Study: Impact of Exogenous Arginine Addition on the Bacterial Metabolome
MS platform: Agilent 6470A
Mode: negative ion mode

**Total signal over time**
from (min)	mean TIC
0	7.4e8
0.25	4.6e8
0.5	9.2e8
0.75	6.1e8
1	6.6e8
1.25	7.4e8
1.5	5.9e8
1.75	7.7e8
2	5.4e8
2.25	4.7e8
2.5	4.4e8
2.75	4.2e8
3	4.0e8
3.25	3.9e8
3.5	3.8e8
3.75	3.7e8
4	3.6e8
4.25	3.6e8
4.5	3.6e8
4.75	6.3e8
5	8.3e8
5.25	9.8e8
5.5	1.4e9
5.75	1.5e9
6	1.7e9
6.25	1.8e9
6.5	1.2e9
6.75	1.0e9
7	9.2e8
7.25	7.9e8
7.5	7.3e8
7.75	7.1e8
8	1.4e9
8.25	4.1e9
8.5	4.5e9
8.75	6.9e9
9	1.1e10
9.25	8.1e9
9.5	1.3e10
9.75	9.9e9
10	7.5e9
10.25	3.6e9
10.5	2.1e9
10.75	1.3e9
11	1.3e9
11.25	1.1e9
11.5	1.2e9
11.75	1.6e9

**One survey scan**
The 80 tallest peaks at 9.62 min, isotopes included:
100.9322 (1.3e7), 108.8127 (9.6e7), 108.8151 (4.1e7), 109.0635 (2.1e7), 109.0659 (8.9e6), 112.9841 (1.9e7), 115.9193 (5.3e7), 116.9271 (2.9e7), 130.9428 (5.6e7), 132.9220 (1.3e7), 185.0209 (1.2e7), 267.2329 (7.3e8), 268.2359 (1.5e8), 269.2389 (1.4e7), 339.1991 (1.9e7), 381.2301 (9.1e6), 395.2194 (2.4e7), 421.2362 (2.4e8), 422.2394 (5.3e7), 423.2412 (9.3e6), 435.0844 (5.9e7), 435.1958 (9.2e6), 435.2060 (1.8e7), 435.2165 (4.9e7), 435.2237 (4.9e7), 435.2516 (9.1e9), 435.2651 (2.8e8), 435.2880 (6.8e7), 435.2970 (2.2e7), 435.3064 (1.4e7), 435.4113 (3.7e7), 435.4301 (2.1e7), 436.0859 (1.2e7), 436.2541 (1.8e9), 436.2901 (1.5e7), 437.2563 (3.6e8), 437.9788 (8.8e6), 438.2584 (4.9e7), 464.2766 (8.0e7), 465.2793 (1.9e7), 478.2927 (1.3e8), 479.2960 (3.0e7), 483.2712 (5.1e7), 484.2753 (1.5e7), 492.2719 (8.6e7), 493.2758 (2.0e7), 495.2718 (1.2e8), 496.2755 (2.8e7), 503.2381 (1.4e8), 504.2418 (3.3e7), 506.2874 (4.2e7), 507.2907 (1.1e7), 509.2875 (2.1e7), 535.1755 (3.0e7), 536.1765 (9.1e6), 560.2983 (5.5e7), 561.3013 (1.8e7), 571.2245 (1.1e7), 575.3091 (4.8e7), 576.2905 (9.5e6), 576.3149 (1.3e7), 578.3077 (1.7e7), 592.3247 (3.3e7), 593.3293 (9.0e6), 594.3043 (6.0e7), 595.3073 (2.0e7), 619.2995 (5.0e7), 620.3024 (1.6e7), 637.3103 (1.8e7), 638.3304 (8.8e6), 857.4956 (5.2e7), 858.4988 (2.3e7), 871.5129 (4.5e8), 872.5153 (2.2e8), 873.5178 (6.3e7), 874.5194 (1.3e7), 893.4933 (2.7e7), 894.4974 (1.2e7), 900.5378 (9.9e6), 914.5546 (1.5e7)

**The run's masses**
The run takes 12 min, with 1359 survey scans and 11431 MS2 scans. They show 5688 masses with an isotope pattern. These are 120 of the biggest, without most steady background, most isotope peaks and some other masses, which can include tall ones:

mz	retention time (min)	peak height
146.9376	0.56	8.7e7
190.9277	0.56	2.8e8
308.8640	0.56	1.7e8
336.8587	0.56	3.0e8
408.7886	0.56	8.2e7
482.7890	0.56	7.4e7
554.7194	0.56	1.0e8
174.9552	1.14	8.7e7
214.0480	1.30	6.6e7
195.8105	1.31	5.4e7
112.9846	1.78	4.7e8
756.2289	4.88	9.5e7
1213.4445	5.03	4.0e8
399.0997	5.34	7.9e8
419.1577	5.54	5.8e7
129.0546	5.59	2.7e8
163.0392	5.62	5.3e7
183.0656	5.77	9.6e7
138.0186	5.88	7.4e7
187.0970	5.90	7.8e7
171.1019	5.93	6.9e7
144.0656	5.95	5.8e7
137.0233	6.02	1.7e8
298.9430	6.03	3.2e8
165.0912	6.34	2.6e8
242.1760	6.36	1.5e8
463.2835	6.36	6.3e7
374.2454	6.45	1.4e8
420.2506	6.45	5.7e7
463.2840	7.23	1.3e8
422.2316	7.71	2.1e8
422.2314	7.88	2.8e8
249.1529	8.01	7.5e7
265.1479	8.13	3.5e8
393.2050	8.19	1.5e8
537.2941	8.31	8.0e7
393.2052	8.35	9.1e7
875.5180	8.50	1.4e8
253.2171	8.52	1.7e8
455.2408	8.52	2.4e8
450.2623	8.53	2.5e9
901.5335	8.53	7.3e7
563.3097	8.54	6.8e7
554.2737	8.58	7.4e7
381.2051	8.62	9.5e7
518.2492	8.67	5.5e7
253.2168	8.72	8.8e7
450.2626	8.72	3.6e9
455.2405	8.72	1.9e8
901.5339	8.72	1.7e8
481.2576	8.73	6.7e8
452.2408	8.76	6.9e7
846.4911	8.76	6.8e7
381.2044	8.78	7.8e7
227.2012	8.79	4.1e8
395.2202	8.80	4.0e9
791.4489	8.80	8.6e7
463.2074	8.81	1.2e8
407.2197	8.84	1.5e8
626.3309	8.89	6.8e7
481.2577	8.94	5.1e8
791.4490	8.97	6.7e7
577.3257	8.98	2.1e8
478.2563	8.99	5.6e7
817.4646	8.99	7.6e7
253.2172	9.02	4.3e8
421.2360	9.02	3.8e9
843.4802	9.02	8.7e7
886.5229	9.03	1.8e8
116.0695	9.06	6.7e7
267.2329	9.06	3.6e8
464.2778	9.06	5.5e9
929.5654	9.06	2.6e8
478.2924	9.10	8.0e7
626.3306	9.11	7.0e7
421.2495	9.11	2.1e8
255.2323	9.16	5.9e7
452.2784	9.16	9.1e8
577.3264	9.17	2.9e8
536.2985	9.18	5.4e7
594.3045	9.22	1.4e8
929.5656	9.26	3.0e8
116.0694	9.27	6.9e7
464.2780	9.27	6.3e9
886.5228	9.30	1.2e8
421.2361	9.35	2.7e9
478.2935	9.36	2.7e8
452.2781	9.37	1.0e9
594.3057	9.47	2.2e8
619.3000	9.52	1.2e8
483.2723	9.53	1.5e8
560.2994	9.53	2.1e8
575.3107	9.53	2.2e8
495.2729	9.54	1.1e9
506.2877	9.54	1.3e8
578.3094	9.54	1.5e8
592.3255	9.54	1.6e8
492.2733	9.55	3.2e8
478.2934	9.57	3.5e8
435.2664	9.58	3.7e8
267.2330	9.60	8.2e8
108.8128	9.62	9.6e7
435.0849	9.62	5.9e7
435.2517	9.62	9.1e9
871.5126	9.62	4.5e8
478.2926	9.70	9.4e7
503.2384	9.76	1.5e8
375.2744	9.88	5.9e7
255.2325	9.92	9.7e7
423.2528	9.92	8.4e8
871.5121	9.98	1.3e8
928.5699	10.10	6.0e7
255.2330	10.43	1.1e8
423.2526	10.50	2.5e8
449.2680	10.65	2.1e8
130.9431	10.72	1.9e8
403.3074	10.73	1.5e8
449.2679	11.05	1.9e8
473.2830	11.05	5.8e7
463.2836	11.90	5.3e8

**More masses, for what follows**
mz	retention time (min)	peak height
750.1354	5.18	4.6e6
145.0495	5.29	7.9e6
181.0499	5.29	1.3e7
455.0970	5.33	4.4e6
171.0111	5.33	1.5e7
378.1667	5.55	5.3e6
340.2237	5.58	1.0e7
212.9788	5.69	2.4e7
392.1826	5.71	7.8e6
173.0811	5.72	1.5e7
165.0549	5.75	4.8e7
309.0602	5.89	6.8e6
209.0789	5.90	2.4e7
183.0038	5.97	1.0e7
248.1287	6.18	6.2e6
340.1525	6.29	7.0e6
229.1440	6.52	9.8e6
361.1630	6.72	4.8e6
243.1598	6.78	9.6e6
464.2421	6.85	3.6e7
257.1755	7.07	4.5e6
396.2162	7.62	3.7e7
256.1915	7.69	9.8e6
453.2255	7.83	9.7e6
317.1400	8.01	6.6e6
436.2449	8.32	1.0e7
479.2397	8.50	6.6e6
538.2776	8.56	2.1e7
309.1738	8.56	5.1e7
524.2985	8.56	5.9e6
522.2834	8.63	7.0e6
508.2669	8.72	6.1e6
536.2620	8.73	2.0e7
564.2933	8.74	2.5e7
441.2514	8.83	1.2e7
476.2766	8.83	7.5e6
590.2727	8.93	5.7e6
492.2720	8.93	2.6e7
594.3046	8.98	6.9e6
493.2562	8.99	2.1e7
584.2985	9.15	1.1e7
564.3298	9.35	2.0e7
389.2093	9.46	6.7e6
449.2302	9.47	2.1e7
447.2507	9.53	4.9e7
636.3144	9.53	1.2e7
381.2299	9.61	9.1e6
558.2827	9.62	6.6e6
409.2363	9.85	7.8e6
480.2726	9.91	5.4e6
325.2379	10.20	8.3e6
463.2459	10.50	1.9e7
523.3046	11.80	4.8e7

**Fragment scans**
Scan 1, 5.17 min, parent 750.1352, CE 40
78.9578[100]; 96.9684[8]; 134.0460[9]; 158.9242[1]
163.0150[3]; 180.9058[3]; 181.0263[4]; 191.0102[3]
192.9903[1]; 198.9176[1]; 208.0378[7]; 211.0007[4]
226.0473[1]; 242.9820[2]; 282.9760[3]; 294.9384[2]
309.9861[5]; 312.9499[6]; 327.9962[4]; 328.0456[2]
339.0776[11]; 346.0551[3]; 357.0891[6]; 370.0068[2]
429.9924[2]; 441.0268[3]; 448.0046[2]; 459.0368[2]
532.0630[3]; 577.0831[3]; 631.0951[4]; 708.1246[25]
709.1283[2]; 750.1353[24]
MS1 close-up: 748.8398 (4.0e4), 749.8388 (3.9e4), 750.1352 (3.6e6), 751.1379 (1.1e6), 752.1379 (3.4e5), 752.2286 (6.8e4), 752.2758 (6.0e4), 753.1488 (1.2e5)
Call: [M+Na-2H]- of C23H37N7O14P2S; a weak lead is 3'-dephospho-acetyl-coenzyme A, CC(=O)SCCNC(=O)CCNC(=O)C(O)C(C)(C)COP(=O)(O)OP(=O)(O)OCC1OC(n2cnc3c(N)ncnc32)C(O)C1O or something close to it. Estimated probability 0.52. Likely class: Fatty Acyls. This ion alone may not settle the call.
Peaks:
750.1353 C23H35N7NaO14P2S- precursor
708.1246 C23H32N7O13P2S-
96.9684 H2O4P-
78.9578 O3P-

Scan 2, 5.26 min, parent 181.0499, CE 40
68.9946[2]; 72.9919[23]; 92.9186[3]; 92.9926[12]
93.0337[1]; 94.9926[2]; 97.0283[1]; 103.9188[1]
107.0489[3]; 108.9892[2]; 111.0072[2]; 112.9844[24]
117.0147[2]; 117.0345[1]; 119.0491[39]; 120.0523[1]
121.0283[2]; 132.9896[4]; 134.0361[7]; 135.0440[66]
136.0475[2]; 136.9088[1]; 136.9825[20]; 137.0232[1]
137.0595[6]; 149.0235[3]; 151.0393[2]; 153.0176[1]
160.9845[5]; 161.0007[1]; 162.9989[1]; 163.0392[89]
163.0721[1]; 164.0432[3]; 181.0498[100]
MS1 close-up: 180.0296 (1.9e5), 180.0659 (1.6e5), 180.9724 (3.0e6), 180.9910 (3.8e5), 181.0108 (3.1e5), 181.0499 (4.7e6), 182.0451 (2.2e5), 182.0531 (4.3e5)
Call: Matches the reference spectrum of Hydroxyphenyllactic acid. Formula C9H10O4, ion [M-H]-, structure c1cc(CC(O)C(=O)O)ccc1O. Could also be 4-Hydroxyphenyllactic acid (CC(O)(C(=O)O)c1ccc(O)cc1). Compound class: Phenylpropanoic acids.
Peaks:
181.0498 C9H9O4- precursor
163.0392 C9H7O3- loss of H2O
135.0440 C8H7O2- loss of CH2O2
121.0283 C7H5O2- loss of C2H4O2
119.0491 C8H7O- loss of CH2O3
107.0489 C7H7O- loss of C2H2O3
93.0337 C6H5O- loss of C3H4O3
72.9919 C2HO3-

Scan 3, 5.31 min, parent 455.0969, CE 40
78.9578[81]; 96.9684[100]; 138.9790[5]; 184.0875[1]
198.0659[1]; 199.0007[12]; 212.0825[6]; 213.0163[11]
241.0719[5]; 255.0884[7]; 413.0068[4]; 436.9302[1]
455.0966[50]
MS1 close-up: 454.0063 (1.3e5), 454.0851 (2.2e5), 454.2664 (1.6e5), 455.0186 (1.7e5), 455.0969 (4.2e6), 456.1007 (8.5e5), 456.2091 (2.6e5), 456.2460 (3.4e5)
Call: [M-H]-, C17H21N4O9P, Cc1cc2nc3c(=O)[nH]c(=O)nc-3n(CC(O)C(O)C(O)COP(=O)(O)O)c2cc1C, flavin mononucleotide [level 2]. Belongs to Flavin nucleotides.
Peaks:
455.0966 C17H20N4O9P- precursor
198.0659 C11H8N3O-
138.9790 C2H4O5P-
96.9684 H2O4P- dihydrogen phosphate
78.9578 O3P- metaphosphate

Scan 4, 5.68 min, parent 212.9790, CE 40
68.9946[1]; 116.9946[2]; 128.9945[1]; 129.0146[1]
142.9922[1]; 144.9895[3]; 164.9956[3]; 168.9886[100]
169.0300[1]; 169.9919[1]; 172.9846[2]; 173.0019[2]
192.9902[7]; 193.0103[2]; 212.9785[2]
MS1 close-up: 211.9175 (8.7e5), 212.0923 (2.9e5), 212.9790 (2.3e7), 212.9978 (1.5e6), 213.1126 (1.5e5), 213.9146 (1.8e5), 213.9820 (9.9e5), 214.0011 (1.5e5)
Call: PFBA, O=C(O)C(F)(F)C(F)(F)C(F)(F)F; C4HF7O2, [M-H]-. No standard was run. Estimated probability 0.93.
Peaks:
212.9785 C4F7O2- precursor
168.9886 C3F7- loss of CO2
Possible structures for C4HF7O2 [M-H]- (probability):
PFBA, O=C(O)C(F)(F)C(F)(F)C(F)(F)F: 93%
other: 7%

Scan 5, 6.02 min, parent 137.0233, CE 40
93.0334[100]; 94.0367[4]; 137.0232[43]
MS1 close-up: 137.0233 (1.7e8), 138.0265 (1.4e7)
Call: [M-H]- of C7H6O3; best candidate, uncertain: Salicylic acid, O=C(O)c1ccccc1O. Estimated probability 0.52.
Peaks:
137.0232 C7H5O3- precursor
93.0334 C6H5O- loss of CO2
Possible structures for C7H6O3 [M-H]- (probability):
Salicylic acid, O=C(O)c1ccccc1O: 52%
4-Hydroxybenzoic acid, O=C(O)c1ccc(O)cc1: 18%
O=C(O)C1=CC(=CO)C=C1: 5%
other: 25%

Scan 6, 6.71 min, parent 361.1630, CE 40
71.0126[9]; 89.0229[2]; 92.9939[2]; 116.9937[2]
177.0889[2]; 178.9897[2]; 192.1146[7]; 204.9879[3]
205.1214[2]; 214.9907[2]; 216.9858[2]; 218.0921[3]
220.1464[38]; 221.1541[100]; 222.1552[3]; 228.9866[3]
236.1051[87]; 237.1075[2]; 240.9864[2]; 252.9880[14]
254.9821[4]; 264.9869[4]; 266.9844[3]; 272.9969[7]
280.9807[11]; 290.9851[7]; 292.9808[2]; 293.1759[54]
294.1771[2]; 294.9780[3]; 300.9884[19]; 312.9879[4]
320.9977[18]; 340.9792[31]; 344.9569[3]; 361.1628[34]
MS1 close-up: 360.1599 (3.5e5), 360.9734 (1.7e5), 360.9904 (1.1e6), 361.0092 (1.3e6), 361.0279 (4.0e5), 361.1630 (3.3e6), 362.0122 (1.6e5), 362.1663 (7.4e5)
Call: [M-H+HCOONa]- of C17H26O4; best candidate, uncertain: CC(C)(C)C1=CC(O)(CCC(=O)O)C=C(C(C)(C)C)C1=O. This ion alone may not settle the call. Estimated probability 0.61.
Peaks:
361.1628 C18H26NaO6- precursor
236.1051 C13H16O4-•
221.1541 C14H21O2-
220.1464 C14H20O2-•
71.0126 C3H3O2-

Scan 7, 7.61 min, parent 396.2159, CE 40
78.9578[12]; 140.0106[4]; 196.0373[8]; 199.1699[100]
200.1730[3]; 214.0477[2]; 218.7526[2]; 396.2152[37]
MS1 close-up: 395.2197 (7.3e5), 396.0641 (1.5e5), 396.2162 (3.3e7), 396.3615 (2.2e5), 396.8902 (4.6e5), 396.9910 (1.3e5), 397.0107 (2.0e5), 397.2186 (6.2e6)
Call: Lipid: LPE 12:0 (C17H36NO7P, [M-H]-). Branching and the place of the chain on the backbone are not determined.
Peaks:
396.2152 C17H35NO7P- precursor
199.1699 C12H23O2-
196.0373 C5H11NO5P-
140.0106 C2H7NO4P-
78.9578 O3P-

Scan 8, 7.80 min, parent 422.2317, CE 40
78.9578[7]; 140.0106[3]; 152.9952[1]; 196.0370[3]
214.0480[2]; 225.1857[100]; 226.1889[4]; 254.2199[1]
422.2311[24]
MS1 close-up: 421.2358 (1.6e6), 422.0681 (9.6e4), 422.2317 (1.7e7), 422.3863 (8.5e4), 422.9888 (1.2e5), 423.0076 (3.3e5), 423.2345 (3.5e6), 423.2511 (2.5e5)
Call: Fragments are those of a lysophosphatidylethanolamine. Mass fits LPE 14:1, C19H38NO7P, as [M-H]-. Double-bond position and branching are not determined.
Peaks:
422.2311 C19H37NO7P- precursor
225.1857 C14H25O2-
78.9578 O3P-

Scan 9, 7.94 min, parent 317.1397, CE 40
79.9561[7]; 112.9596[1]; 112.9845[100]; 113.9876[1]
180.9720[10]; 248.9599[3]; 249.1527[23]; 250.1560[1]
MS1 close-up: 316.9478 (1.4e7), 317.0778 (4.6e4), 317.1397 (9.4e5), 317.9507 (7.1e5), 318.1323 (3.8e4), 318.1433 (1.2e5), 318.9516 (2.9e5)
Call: [M-H+HCOONa]- of C12H26O3S; a weak lead is 1-dodecanesulfonic acid, CCCCCCCCCCCCS(=O)(=O)O or something close to it. Estimated probability 0.68. Likely class: Organic sulfonic acids and derivatives. This ion alone may not settle the call. The spectrum may be mixed.
Peaks:
249.1527 C12H25O3S- loss of CHNaO2
112.9845 C2H2NaO4-

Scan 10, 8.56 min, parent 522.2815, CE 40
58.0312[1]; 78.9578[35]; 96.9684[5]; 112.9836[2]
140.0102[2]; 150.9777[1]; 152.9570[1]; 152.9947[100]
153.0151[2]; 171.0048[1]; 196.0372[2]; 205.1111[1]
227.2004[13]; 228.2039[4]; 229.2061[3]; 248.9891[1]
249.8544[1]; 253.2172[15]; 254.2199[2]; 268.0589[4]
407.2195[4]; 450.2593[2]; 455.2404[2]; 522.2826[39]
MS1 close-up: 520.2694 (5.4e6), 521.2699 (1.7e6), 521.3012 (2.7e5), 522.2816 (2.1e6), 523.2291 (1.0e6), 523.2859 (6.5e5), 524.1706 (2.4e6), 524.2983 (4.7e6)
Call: Lipid LPS 18:1 (C24H46NO9P, [M-H]-); chains and positions are not fixed. Estimated probability 0.92.
Peaks:
522.2826 C24H45NO9P- precursor
253.2172 C16H29O2-
227.2004 C14H27O2-
152.9947 C3H6O5P-
96.9684 H2O4P-
78.9578 O3P-

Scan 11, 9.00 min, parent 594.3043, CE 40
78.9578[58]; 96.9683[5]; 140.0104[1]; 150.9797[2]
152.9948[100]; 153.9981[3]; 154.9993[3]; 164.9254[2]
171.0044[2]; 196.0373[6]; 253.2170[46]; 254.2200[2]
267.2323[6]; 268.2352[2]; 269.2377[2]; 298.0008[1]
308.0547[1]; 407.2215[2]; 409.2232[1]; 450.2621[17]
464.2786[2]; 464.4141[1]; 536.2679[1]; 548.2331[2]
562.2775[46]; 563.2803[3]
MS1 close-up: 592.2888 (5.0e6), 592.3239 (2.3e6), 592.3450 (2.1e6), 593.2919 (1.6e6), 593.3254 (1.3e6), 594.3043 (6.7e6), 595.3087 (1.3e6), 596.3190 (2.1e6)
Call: Tentatively the lipid PS 21:1;O (C27H50NO11P, [M-H]-). Estimated probability 0.72.
Peaks:
562.2775 C26H45NO10P- loss of CH4O
450.2621 C21H41NO7P-
267.2323 C17H31O2-
253.2170 C16H29O2-
196.0373 C5H11NO5P-
152.9948 C3H6O5P-
96.9683 H2O4P-
78.9578 O3P-

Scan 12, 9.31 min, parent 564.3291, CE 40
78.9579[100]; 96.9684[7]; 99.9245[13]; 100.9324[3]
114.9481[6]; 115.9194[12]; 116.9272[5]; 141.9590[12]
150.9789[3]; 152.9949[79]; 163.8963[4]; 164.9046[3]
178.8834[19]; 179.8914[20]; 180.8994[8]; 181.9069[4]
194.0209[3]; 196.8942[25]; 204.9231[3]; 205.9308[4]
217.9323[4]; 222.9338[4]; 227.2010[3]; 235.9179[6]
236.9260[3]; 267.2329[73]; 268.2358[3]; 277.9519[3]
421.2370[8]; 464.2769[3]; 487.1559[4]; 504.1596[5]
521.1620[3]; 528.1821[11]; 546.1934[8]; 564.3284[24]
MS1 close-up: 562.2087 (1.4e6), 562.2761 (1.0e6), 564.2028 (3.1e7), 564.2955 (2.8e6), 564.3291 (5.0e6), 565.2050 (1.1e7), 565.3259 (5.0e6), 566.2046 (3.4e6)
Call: Likely the lipid LPS 21:1 (C27H52NO9P, [M-H]-). Estimated probability 0.78. The spectrum may be mixed.
Peaks:
564.3284 C27H51NO9P- precursor
267.2329 C17H31O2-
152.9949 C3H6O5P-
96.9684 H2O4P-
78.9579 O3P-

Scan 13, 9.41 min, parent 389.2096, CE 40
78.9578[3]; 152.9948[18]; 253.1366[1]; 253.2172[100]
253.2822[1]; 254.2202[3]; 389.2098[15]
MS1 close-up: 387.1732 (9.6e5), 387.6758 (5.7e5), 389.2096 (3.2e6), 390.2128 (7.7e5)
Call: [M-H]- of C19H35O6P; a weak lead is CCCCCCC=CCCCCCCCC(=O)OCC1COP(=O)(O)O1 or something close to it. Estimated probability 0.59.
Peaks:
389.2098 C19H34O6P- precursor
253.2172 C16H29O2-
152.9948 C3H6O5P-

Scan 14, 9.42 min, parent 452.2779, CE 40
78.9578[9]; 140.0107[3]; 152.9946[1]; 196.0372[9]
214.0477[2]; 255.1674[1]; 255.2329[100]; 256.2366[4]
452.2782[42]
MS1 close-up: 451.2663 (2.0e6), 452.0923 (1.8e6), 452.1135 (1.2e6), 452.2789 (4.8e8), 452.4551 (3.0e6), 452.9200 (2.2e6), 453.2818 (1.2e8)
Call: [M-H]- of LPE 16:0, C21H44NO7P (rule-based lipid annotation). Branching and the place of the chain on the backbone are not determined.
Peaks:
452.2782 C21H43NO7P- precursor
255.2329 C16H31O2-
196.0372 C5H11NO5P-
78.9578 O3P-

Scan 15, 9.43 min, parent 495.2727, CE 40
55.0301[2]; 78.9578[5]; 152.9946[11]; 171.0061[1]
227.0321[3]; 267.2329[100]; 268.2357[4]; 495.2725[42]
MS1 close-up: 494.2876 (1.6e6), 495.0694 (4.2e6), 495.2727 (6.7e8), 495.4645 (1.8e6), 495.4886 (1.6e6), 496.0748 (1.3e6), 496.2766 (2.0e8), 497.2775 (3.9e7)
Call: lysophosphatidylglycerol; LPG 17:1; C23H45O9P; [M-H]-. Double-bond position and branching are not determined.
Peaks:
495.2725 C23H44O9P- precursor
267.2329 C17H31O2-
152.9946 C3H6O5P-
78.9578 O3P-

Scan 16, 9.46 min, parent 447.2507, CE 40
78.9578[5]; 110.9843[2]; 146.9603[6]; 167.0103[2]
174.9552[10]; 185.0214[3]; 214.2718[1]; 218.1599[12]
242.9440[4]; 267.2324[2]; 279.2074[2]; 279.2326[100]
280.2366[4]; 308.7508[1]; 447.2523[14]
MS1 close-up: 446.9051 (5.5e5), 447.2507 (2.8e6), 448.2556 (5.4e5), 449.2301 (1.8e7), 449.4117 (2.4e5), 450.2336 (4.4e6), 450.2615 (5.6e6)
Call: [M-H]- of C22H41O7P; a weak lead is CCCCCC=CCC=CCCCCCCCC(=O)OCC(O)COP(=O)(O)OC or something close to it. Estimated probability 0.53. Likely class: Glycerophospholipids.
Peaks:
447.2523 C22H40O7P- precursor
279.2326 C18H31O2-
78.9578 O3P-

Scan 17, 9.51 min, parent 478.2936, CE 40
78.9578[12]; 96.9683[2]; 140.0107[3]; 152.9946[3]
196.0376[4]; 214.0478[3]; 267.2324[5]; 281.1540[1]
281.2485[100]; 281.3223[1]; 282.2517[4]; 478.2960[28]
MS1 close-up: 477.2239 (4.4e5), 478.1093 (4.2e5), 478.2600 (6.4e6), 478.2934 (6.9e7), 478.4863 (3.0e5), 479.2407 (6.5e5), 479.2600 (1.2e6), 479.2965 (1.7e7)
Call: LPE 18:1, C23H46NO7P, [M-H]-; lysophosphatidylethanolamine by its class-specific fragments.
Peaks:
478.2960 C23H45NO7P- precursor
281.2485 C18H33O2-
267.2324 C17H31O2-
196.0376 C5H11NO5P-
78.9578 O3P-

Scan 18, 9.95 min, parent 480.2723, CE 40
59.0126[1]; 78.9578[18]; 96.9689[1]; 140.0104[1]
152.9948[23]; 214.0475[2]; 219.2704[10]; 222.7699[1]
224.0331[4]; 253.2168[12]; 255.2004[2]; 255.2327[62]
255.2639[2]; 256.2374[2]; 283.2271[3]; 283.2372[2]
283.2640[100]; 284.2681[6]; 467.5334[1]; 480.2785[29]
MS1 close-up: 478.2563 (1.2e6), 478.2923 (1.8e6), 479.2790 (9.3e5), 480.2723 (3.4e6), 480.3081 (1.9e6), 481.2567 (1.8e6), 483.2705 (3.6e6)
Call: Likely the lipid PC 14:0 (C22H44NO8P, [M-H]-). Estimated probability 0.77.
Peaks:
283.2640 C18H35O2-
255.2327 C16H31O2-
253.2168 C16H29O2-
152.9948 C3H6O5P-
78.9578 O3P-

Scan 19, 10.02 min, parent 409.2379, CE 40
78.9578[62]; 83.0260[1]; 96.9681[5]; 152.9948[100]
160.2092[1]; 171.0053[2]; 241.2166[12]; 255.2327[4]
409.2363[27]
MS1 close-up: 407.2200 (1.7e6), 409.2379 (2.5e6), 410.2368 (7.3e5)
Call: Likely the lipid LPA 16:0 (C19H39O7P, [M-H]-). Estimated probability 0.84.
Peaks:
409.2363 C19H38O7P- precursor
255.2327 C16H31O2-
241.2166 C15H29O2-
152.9948 C3H6O5P-
96.9681 H2O4P-
78.9578 O3P-

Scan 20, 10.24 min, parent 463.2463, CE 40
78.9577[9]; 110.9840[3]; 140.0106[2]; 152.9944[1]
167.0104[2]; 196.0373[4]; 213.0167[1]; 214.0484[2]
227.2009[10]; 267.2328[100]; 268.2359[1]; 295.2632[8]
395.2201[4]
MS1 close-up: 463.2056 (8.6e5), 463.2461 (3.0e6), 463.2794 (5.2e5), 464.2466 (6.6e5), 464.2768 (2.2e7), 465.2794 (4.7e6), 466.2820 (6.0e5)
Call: Tentatively the lipid PA 19:1 (C22H41O8P, [M-H]-). Estimated probability 0.57.
Peaks:
395.2201 C18H36O7P- loss of C4H4O
295.2632 C19H35O2-
267.2328 C17H31O2-
227.2009 C14H27O2-
78.9577 O3P-

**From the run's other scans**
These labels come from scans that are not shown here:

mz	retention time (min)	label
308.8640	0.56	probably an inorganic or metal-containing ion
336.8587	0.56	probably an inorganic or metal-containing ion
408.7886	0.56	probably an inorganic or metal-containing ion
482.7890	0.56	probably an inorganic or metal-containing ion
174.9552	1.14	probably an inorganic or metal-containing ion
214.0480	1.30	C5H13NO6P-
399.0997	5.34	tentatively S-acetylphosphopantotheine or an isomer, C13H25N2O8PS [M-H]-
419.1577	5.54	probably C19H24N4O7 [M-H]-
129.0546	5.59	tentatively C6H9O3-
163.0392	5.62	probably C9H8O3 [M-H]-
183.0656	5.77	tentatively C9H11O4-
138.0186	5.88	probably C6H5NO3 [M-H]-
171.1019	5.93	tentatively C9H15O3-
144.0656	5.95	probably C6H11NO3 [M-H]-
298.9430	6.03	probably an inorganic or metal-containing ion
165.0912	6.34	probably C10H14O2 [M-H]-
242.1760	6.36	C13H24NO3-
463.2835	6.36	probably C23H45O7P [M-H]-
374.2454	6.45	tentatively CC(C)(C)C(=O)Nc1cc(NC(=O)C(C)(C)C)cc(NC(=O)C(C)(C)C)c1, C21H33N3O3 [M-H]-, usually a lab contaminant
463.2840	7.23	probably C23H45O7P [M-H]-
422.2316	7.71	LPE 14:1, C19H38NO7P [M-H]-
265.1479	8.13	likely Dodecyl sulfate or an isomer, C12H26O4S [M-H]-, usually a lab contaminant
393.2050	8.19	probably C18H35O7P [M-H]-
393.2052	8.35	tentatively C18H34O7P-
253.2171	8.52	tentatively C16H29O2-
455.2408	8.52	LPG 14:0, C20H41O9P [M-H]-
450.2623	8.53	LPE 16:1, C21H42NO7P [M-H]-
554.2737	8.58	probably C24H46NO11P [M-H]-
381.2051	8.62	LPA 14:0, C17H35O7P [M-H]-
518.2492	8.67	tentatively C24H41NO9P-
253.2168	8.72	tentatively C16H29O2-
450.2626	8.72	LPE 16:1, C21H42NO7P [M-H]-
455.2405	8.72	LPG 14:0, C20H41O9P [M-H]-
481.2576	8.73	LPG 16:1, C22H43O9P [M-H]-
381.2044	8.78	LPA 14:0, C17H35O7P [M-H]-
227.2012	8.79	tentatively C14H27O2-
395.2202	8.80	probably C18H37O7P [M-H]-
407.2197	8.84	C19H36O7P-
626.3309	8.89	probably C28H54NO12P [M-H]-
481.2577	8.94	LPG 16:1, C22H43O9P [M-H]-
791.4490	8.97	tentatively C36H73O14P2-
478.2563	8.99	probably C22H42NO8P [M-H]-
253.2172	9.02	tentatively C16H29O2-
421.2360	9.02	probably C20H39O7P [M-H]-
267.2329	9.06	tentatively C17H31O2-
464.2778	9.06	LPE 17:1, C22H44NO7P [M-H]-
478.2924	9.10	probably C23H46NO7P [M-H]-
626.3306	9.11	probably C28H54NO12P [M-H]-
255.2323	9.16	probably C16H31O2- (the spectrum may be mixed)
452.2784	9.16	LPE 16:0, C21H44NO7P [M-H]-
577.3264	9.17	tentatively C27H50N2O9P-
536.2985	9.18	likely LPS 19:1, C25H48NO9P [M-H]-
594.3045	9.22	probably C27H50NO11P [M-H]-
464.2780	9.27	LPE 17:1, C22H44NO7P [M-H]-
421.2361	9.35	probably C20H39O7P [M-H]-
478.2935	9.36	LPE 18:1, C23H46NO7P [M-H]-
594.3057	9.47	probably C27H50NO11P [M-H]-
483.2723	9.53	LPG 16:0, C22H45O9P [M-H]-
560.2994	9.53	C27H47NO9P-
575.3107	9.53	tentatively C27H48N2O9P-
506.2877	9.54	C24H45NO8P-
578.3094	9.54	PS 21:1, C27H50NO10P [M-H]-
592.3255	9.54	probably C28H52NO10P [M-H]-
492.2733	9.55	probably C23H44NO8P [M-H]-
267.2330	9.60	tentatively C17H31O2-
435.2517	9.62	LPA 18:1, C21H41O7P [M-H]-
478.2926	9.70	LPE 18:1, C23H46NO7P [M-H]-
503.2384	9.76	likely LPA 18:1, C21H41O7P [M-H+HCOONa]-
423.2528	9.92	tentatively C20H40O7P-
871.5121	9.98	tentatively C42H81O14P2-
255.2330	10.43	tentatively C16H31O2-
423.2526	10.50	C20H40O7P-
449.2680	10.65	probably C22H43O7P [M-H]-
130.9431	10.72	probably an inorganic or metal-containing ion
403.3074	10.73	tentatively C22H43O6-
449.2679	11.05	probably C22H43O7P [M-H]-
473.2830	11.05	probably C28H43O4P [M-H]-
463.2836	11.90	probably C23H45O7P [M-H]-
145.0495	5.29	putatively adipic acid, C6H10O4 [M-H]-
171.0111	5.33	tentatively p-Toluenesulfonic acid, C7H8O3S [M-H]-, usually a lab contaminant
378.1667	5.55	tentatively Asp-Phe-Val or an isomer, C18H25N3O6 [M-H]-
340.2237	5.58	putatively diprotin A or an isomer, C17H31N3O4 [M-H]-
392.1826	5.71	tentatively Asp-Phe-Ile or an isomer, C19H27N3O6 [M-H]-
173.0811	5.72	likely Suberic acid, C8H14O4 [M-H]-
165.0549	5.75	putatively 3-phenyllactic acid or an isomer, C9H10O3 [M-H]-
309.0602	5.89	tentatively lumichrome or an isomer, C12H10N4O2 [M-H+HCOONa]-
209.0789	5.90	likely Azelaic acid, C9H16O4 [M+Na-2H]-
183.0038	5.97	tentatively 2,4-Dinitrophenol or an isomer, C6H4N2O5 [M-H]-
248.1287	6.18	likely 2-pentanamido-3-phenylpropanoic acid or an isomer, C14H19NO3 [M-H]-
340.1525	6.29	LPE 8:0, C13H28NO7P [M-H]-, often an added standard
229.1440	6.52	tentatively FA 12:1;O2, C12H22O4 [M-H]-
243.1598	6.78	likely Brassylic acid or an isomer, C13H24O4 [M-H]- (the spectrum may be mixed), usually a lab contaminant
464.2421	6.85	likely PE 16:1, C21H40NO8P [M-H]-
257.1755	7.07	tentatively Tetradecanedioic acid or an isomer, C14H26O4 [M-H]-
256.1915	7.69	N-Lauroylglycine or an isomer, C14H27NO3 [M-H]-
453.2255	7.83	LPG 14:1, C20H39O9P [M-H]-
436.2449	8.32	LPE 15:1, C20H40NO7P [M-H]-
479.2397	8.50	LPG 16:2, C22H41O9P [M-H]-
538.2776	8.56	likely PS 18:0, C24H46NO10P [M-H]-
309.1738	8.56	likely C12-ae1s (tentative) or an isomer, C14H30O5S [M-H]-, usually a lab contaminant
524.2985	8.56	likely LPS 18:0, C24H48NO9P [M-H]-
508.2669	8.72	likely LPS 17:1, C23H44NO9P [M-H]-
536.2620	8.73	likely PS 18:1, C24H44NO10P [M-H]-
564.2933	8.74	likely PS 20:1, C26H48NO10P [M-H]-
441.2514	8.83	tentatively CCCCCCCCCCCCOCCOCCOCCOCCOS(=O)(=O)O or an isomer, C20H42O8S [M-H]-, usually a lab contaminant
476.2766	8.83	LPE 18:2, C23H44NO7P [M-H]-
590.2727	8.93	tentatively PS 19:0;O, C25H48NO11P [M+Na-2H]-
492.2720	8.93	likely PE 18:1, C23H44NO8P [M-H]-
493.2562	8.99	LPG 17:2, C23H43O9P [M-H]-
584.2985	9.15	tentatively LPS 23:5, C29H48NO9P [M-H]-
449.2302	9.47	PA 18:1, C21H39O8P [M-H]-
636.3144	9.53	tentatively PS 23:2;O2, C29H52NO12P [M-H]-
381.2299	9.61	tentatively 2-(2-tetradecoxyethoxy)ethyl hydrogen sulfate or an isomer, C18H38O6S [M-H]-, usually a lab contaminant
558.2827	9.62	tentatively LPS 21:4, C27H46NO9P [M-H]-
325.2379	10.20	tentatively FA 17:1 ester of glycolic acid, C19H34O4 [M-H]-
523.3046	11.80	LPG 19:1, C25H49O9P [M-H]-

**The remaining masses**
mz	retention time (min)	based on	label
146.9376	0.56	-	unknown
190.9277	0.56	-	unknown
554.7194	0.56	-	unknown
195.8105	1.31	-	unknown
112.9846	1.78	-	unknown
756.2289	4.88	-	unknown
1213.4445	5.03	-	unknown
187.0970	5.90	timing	probably [M-H]- of the molecule that gives 209.0789 (likely Azelaic acid)
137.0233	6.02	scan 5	tentatively Salicylic acid, C7H6O3 [M-H]-
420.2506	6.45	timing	probably [M+HCOO]- of the molecule that gives 374.2454 (C21H33N3O3), usually a lab contaminant
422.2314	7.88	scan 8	LPE 14:1, C19H38NO7P [M-H]-
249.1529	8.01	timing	probably [M-H]- of the molecule that gives 317.1400 (tentatively 1-dodecanesulfonic acid or an isomer), usually a lab contaminant
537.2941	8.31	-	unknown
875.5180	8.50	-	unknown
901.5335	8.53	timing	probably [2M-H]- of the molecule that gives 450.2623 (LPE 16:1)
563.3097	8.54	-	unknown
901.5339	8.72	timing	probably [2M-H]- of the molecule that gives 450.2626 (LPE 16:1)
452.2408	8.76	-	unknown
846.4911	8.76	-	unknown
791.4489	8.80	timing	probably [2M-H]- of the molecule that gives 395.2202 (C18H37O7P)
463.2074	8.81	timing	probably [M-H+CH3COONa]- of the molecule that gives 381.2044 (LPA 14:0)
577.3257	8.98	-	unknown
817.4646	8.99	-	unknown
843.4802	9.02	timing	probably [2M-H]- of the molecule that gives 421.2360 (C20H39O7P)
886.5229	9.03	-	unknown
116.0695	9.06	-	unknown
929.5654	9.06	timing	probably [2M-H]- of the molecule that gives 464.2778 (LPE 17:1)
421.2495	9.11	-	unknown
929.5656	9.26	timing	probably [2M-H]- of the molecule that gives 464.2780 (LPE 17:1)
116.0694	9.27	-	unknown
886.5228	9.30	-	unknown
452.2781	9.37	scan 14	LPE 16:0, C21H44NO7P [M-H]-
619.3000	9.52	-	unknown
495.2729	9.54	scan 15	LPG 17:1, C23H45O9P [M-H]-
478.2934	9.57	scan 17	LPE 18:1, C23H46NO7P [M-H]-
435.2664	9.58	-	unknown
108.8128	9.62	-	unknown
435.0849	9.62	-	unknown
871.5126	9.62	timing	probably [2M-H]- of the molecule that gives 435.2517 (LPA 18:1)
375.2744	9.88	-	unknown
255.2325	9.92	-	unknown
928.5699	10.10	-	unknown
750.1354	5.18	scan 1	tentatively 3'-dephospho-acetyl-coenzyme A or an isomer, C23H37N7O14P2S [M+Na-2H]-
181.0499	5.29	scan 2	putatively Hydroxyphenyllactic acid or an isomer, C9H10O4 [M-H]-
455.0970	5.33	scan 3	putatively flavin mononucleotide, C17H21N4O9P [M-H]-
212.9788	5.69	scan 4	PFBA, C4HF7O2 [M-H]-, usually a lab contaminant
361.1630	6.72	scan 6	tentatively CC(C)(C)C1=CC(O)(CCC(=O)O)C=C(C(C)(C)C)C1=O, C17H26O4 [M-H+HCOONa]-, usually a lab contaminant
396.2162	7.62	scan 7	LPE 12:0, C17H36NO7P [M-H]-
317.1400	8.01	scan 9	tentatively 1-dodecanesulfonic acid or an isomer, C12H26O3S [M-H+HCOONa]- (the spectrum may be mixed), usually a lab contaminant
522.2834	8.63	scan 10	LPS 18:1, C24H46NO9P [M-H]-
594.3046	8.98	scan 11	tentatively PS 21:1;O, C27H50NO11P [M-H]-
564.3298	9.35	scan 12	likely LPS 21:1, C27H52NO9P [M-H]- (the spectrum may be mixed)
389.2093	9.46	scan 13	tentatively CCCCCCC=CCCCCCCCC(=O)OCC1COP(=O)(O)O1 or an isomer, C19H35O6P [M-H]-
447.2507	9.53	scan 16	tentatively CCCCCC=CCC=CCCCCCCCC(=O)OCC(O)COP(=O)(O)OC or an isomer, C22H41O7P [M-H]-
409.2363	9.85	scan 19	likely LPA 16:0, C19H39O7P [M-H]-
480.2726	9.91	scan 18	likely PC 14:0, C22H44NO8P [M-H]-
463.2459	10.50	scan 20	tentatively PA 19:1, C22H41O8P [M-H]-

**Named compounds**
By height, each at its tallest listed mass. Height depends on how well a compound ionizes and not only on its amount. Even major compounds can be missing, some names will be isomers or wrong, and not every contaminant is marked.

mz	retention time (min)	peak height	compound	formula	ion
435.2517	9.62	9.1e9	LPA 18:1	C21H41O7P	[M-H]-
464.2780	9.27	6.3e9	LPE 17:1	C22H44NO7P	[M-H]-
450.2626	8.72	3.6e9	LPE 16:1	C21H42NO7P	[M-H]-
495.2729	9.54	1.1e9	LPG 17:1	C23H45O9P	[M-H]-
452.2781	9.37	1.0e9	LPE 16:0	C21H44NO7P	[M-H]-
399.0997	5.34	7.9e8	tentatively S-acetylphosphopantotheine or an isomer	C13H25N2O8PS	[M-H]-
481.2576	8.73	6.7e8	LPG 16:1	C22H43O9P	[M-H]-
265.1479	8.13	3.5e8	likely Dodecyl sulfate or an isomer, usually a lab contaminant	C12H26O4S	[M-H]-
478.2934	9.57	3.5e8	LPE 18:1	C23H46NO7P	[M-H]-
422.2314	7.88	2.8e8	LPE 14:1	C19H38NO7P	[M-H]-
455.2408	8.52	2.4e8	LPG 14:0	C20H41O9P	[M-H]-
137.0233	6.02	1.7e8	tentatively Salicylic acid	C7H6O3	[M-H]-
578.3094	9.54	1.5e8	PS 21:1	C27H50NO10P	[M-H]-
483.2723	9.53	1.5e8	LPG 16:0	C22H45O9P	[M-H]-
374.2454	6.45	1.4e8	tentatively CC(C)(C)C(=O)Nc1cc(NC(=O)C(C)(C)C)cc(NC(=O)C(C)(C)C)c1, usually a lab contaminant	C21H33N3O3	[M-H]-
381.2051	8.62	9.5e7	LPA 14:0	C17H35O7P	[M-H]-
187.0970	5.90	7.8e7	likely Azelaic acid	C9H16O4	probably [M-H]-
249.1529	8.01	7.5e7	tentatively 1-dodecanesulfonic acid or an isomer (the spectrum may be mixed), usually a lab contaminant	C12H26O3S	probably [M-H]-
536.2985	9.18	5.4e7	likely LPS 19:1	C25H48NO9P	[M-H]-
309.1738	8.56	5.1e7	likely C12-ae1s (tentative) or an isomer, usually a lab contaminant	C14H30O5S	[M-H]-
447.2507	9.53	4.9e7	tentatively CCCCCC=CCC=CCCCCCCCC(=O)OCC(O)COP(=O)(O)OC or an isomer	C22H41O7P	[M-H]-
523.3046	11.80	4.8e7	LPG 19:1	C25H49O9P	[M-H]-
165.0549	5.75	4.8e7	putatively 3-phenyllactic acid or an isomer	C9H10O3	[M-H]-
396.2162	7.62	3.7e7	LPE 12:0	C17H36NO7P	[M-H]-
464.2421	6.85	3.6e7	likely PE 16:1	C21H40NO8P	[M-H]-
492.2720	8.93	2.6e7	likely PE 18:1	C23H44NO8P	[M-H]-
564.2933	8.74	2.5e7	likely PS 20:1	C26H48NO10P	[M-H]-
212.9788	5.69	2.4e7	PFBA, usually a lab contaminant	C4HF7O2	[M-H]-
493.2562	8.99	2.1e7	LPG 17:2	C23H43O9P	[M-H]-
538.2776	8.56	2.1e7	likely PS 18:0	C24H46NO10P	[M-H]-
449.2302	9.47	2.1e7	PA 18:1	C21H39O8P	[M-H]-
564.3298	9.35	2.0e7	likely LPS 21:1 (the spectrum may be mixed)	C27H52NO9P	[M-H]-
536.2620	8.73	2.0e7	likely PS 18:1	C24H44NO10P	[M-H]-
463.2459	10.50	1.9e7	tentatively PA 19:1	C22H41O8P	[M-H]-
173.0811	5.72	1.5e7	likely Suberic acid	C8H14O4	[M-H]-
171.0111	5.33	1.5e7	tentatively p-Toluenesulfonic acid, usually a lab contaminant	C7H8O3S	[M-H]-
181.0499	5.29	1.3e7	putatively Hydroxyphenyllactic acid or an isomer	C9H10O4	[M-H]-
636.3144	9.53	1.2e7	tentatively PS 23:2;O2	C29H52NO12P	[M-H]-
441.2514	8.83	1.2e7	tentatively CCCCCCCCCCCCOCCOCCOCCOCCOS(=O)(=O)O or an isomer, usually a lab contaminant	C20H42O8S	[M-H]-
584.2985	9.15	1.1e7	tentatively LPS 23:5	C29H48NO9P	[M-H]-
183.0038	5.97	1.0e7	tentatively 2,4-Dinitrophenol or an isomer	C6H4N2O5	[M-H]-
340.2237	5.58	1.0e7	putatively diprotin A or an isomer	C17H31N3O4	[M-H]-
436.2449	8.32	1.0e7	LPE 15:1	C20H40NO7P	[M-H]-
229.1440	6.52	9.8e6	tentatively FA 12:1;O2	C12H22O4	[M-H]-
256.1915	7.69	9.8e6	N-Lauroylglycine or an isomer	C14H27NO3	[M-H]-
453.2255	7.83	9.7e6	LPG 14:1	C20H39O9P	[M-H]-
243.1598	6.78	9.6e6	likely Brassylic acid or an isomer (the spectrum may be mixed), usually a lab contaminant	C13H24O4	[M-H]-
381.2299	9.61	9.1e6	tentatively 2-(2-tetradecoxyethoxy)ethyl hydrogen sulfate or an isomer, usually a lab contaminant	C18H38O6S	[M-H]-
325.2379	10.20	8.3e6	tentatively FA 17:1 ester of glycolic acid	C19H34O4	[M-H]-
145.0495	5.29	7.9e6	putatively adipic acid	C6H10O4	[M-H]-
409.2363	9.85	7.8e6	likely LPA 16:0	C19H39O7P	[M-H]-
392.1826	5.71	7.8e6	tentatively Asp-Phe-Ile or an isomer	C19H27N3O6	[M-H]-
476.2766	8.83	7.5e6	LPE 18:2	C23H44NO7P	[M-H]-
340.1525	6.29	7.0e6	LPE 8:0, often an added standard	C13H28NO7P	[M-H]-
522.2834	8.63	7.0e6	LPS 18:1	C24H46NO9P	[M-H]-
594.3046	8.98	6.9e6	tentatively PS 21:1;O	C27H50NO11P	[M-H]-
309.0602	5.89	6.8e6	tentatively lumichrome or an isomer	C12H10N4O2	[M-H+HCOONa]-
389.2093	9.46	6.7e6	tentatively CCCCCCC=CCCCCCCCC(=O)OCC1COP(=O)(O)O1 or an isomer	C19H35O6P	[M-H]-
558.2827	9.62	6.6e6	tentatively LPS 21:4	C27H46NO9P	[M-H]-
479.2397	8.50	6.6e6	LPG 16:2	C22H41O9P	[M-H]-
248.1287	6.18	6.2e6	likely 2-pentanamido-3-phenylpropanoic acid or an isomer	C14H19NO3	[M-H]-
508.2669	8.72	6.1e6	likely LPS 17:1	C23H44NO9P	[M-H]-
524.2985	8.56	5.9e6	likely LPS 18:0	C24H48NO9P	[M-H]-
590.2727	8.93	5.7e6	tentatively PS 19:0;O	C25H48NO11P	[M+Na-2H]-
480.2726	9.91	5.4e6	likely PC 14:0	C22H44NO8P	[M-H]-
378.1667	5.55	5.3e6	tentatively Asp-Phe-Val or an isomer	C18H25N3O6	[M-H]-
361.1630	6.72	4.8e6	tentatively CC(C)(C)C1=CC(O)(CCC(=O)O)C=C(C(C)(C)C)C1=O, usually a lab contaminant	C17H26O4	[M-H+HCOONa]-
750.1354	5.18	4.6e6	tentatively 3'-dephospho-acetyl-coenzyme A or an isomer	C23H37N7O14P2S	[M+Na-2H]-
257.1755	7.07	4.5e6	tentatively Tetradecanedioic acid or an isomer	C14H26O4	[M-H]-
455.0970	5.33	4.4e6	putatively flavin mononucleotide	C17H21N4O9P	[M-H]-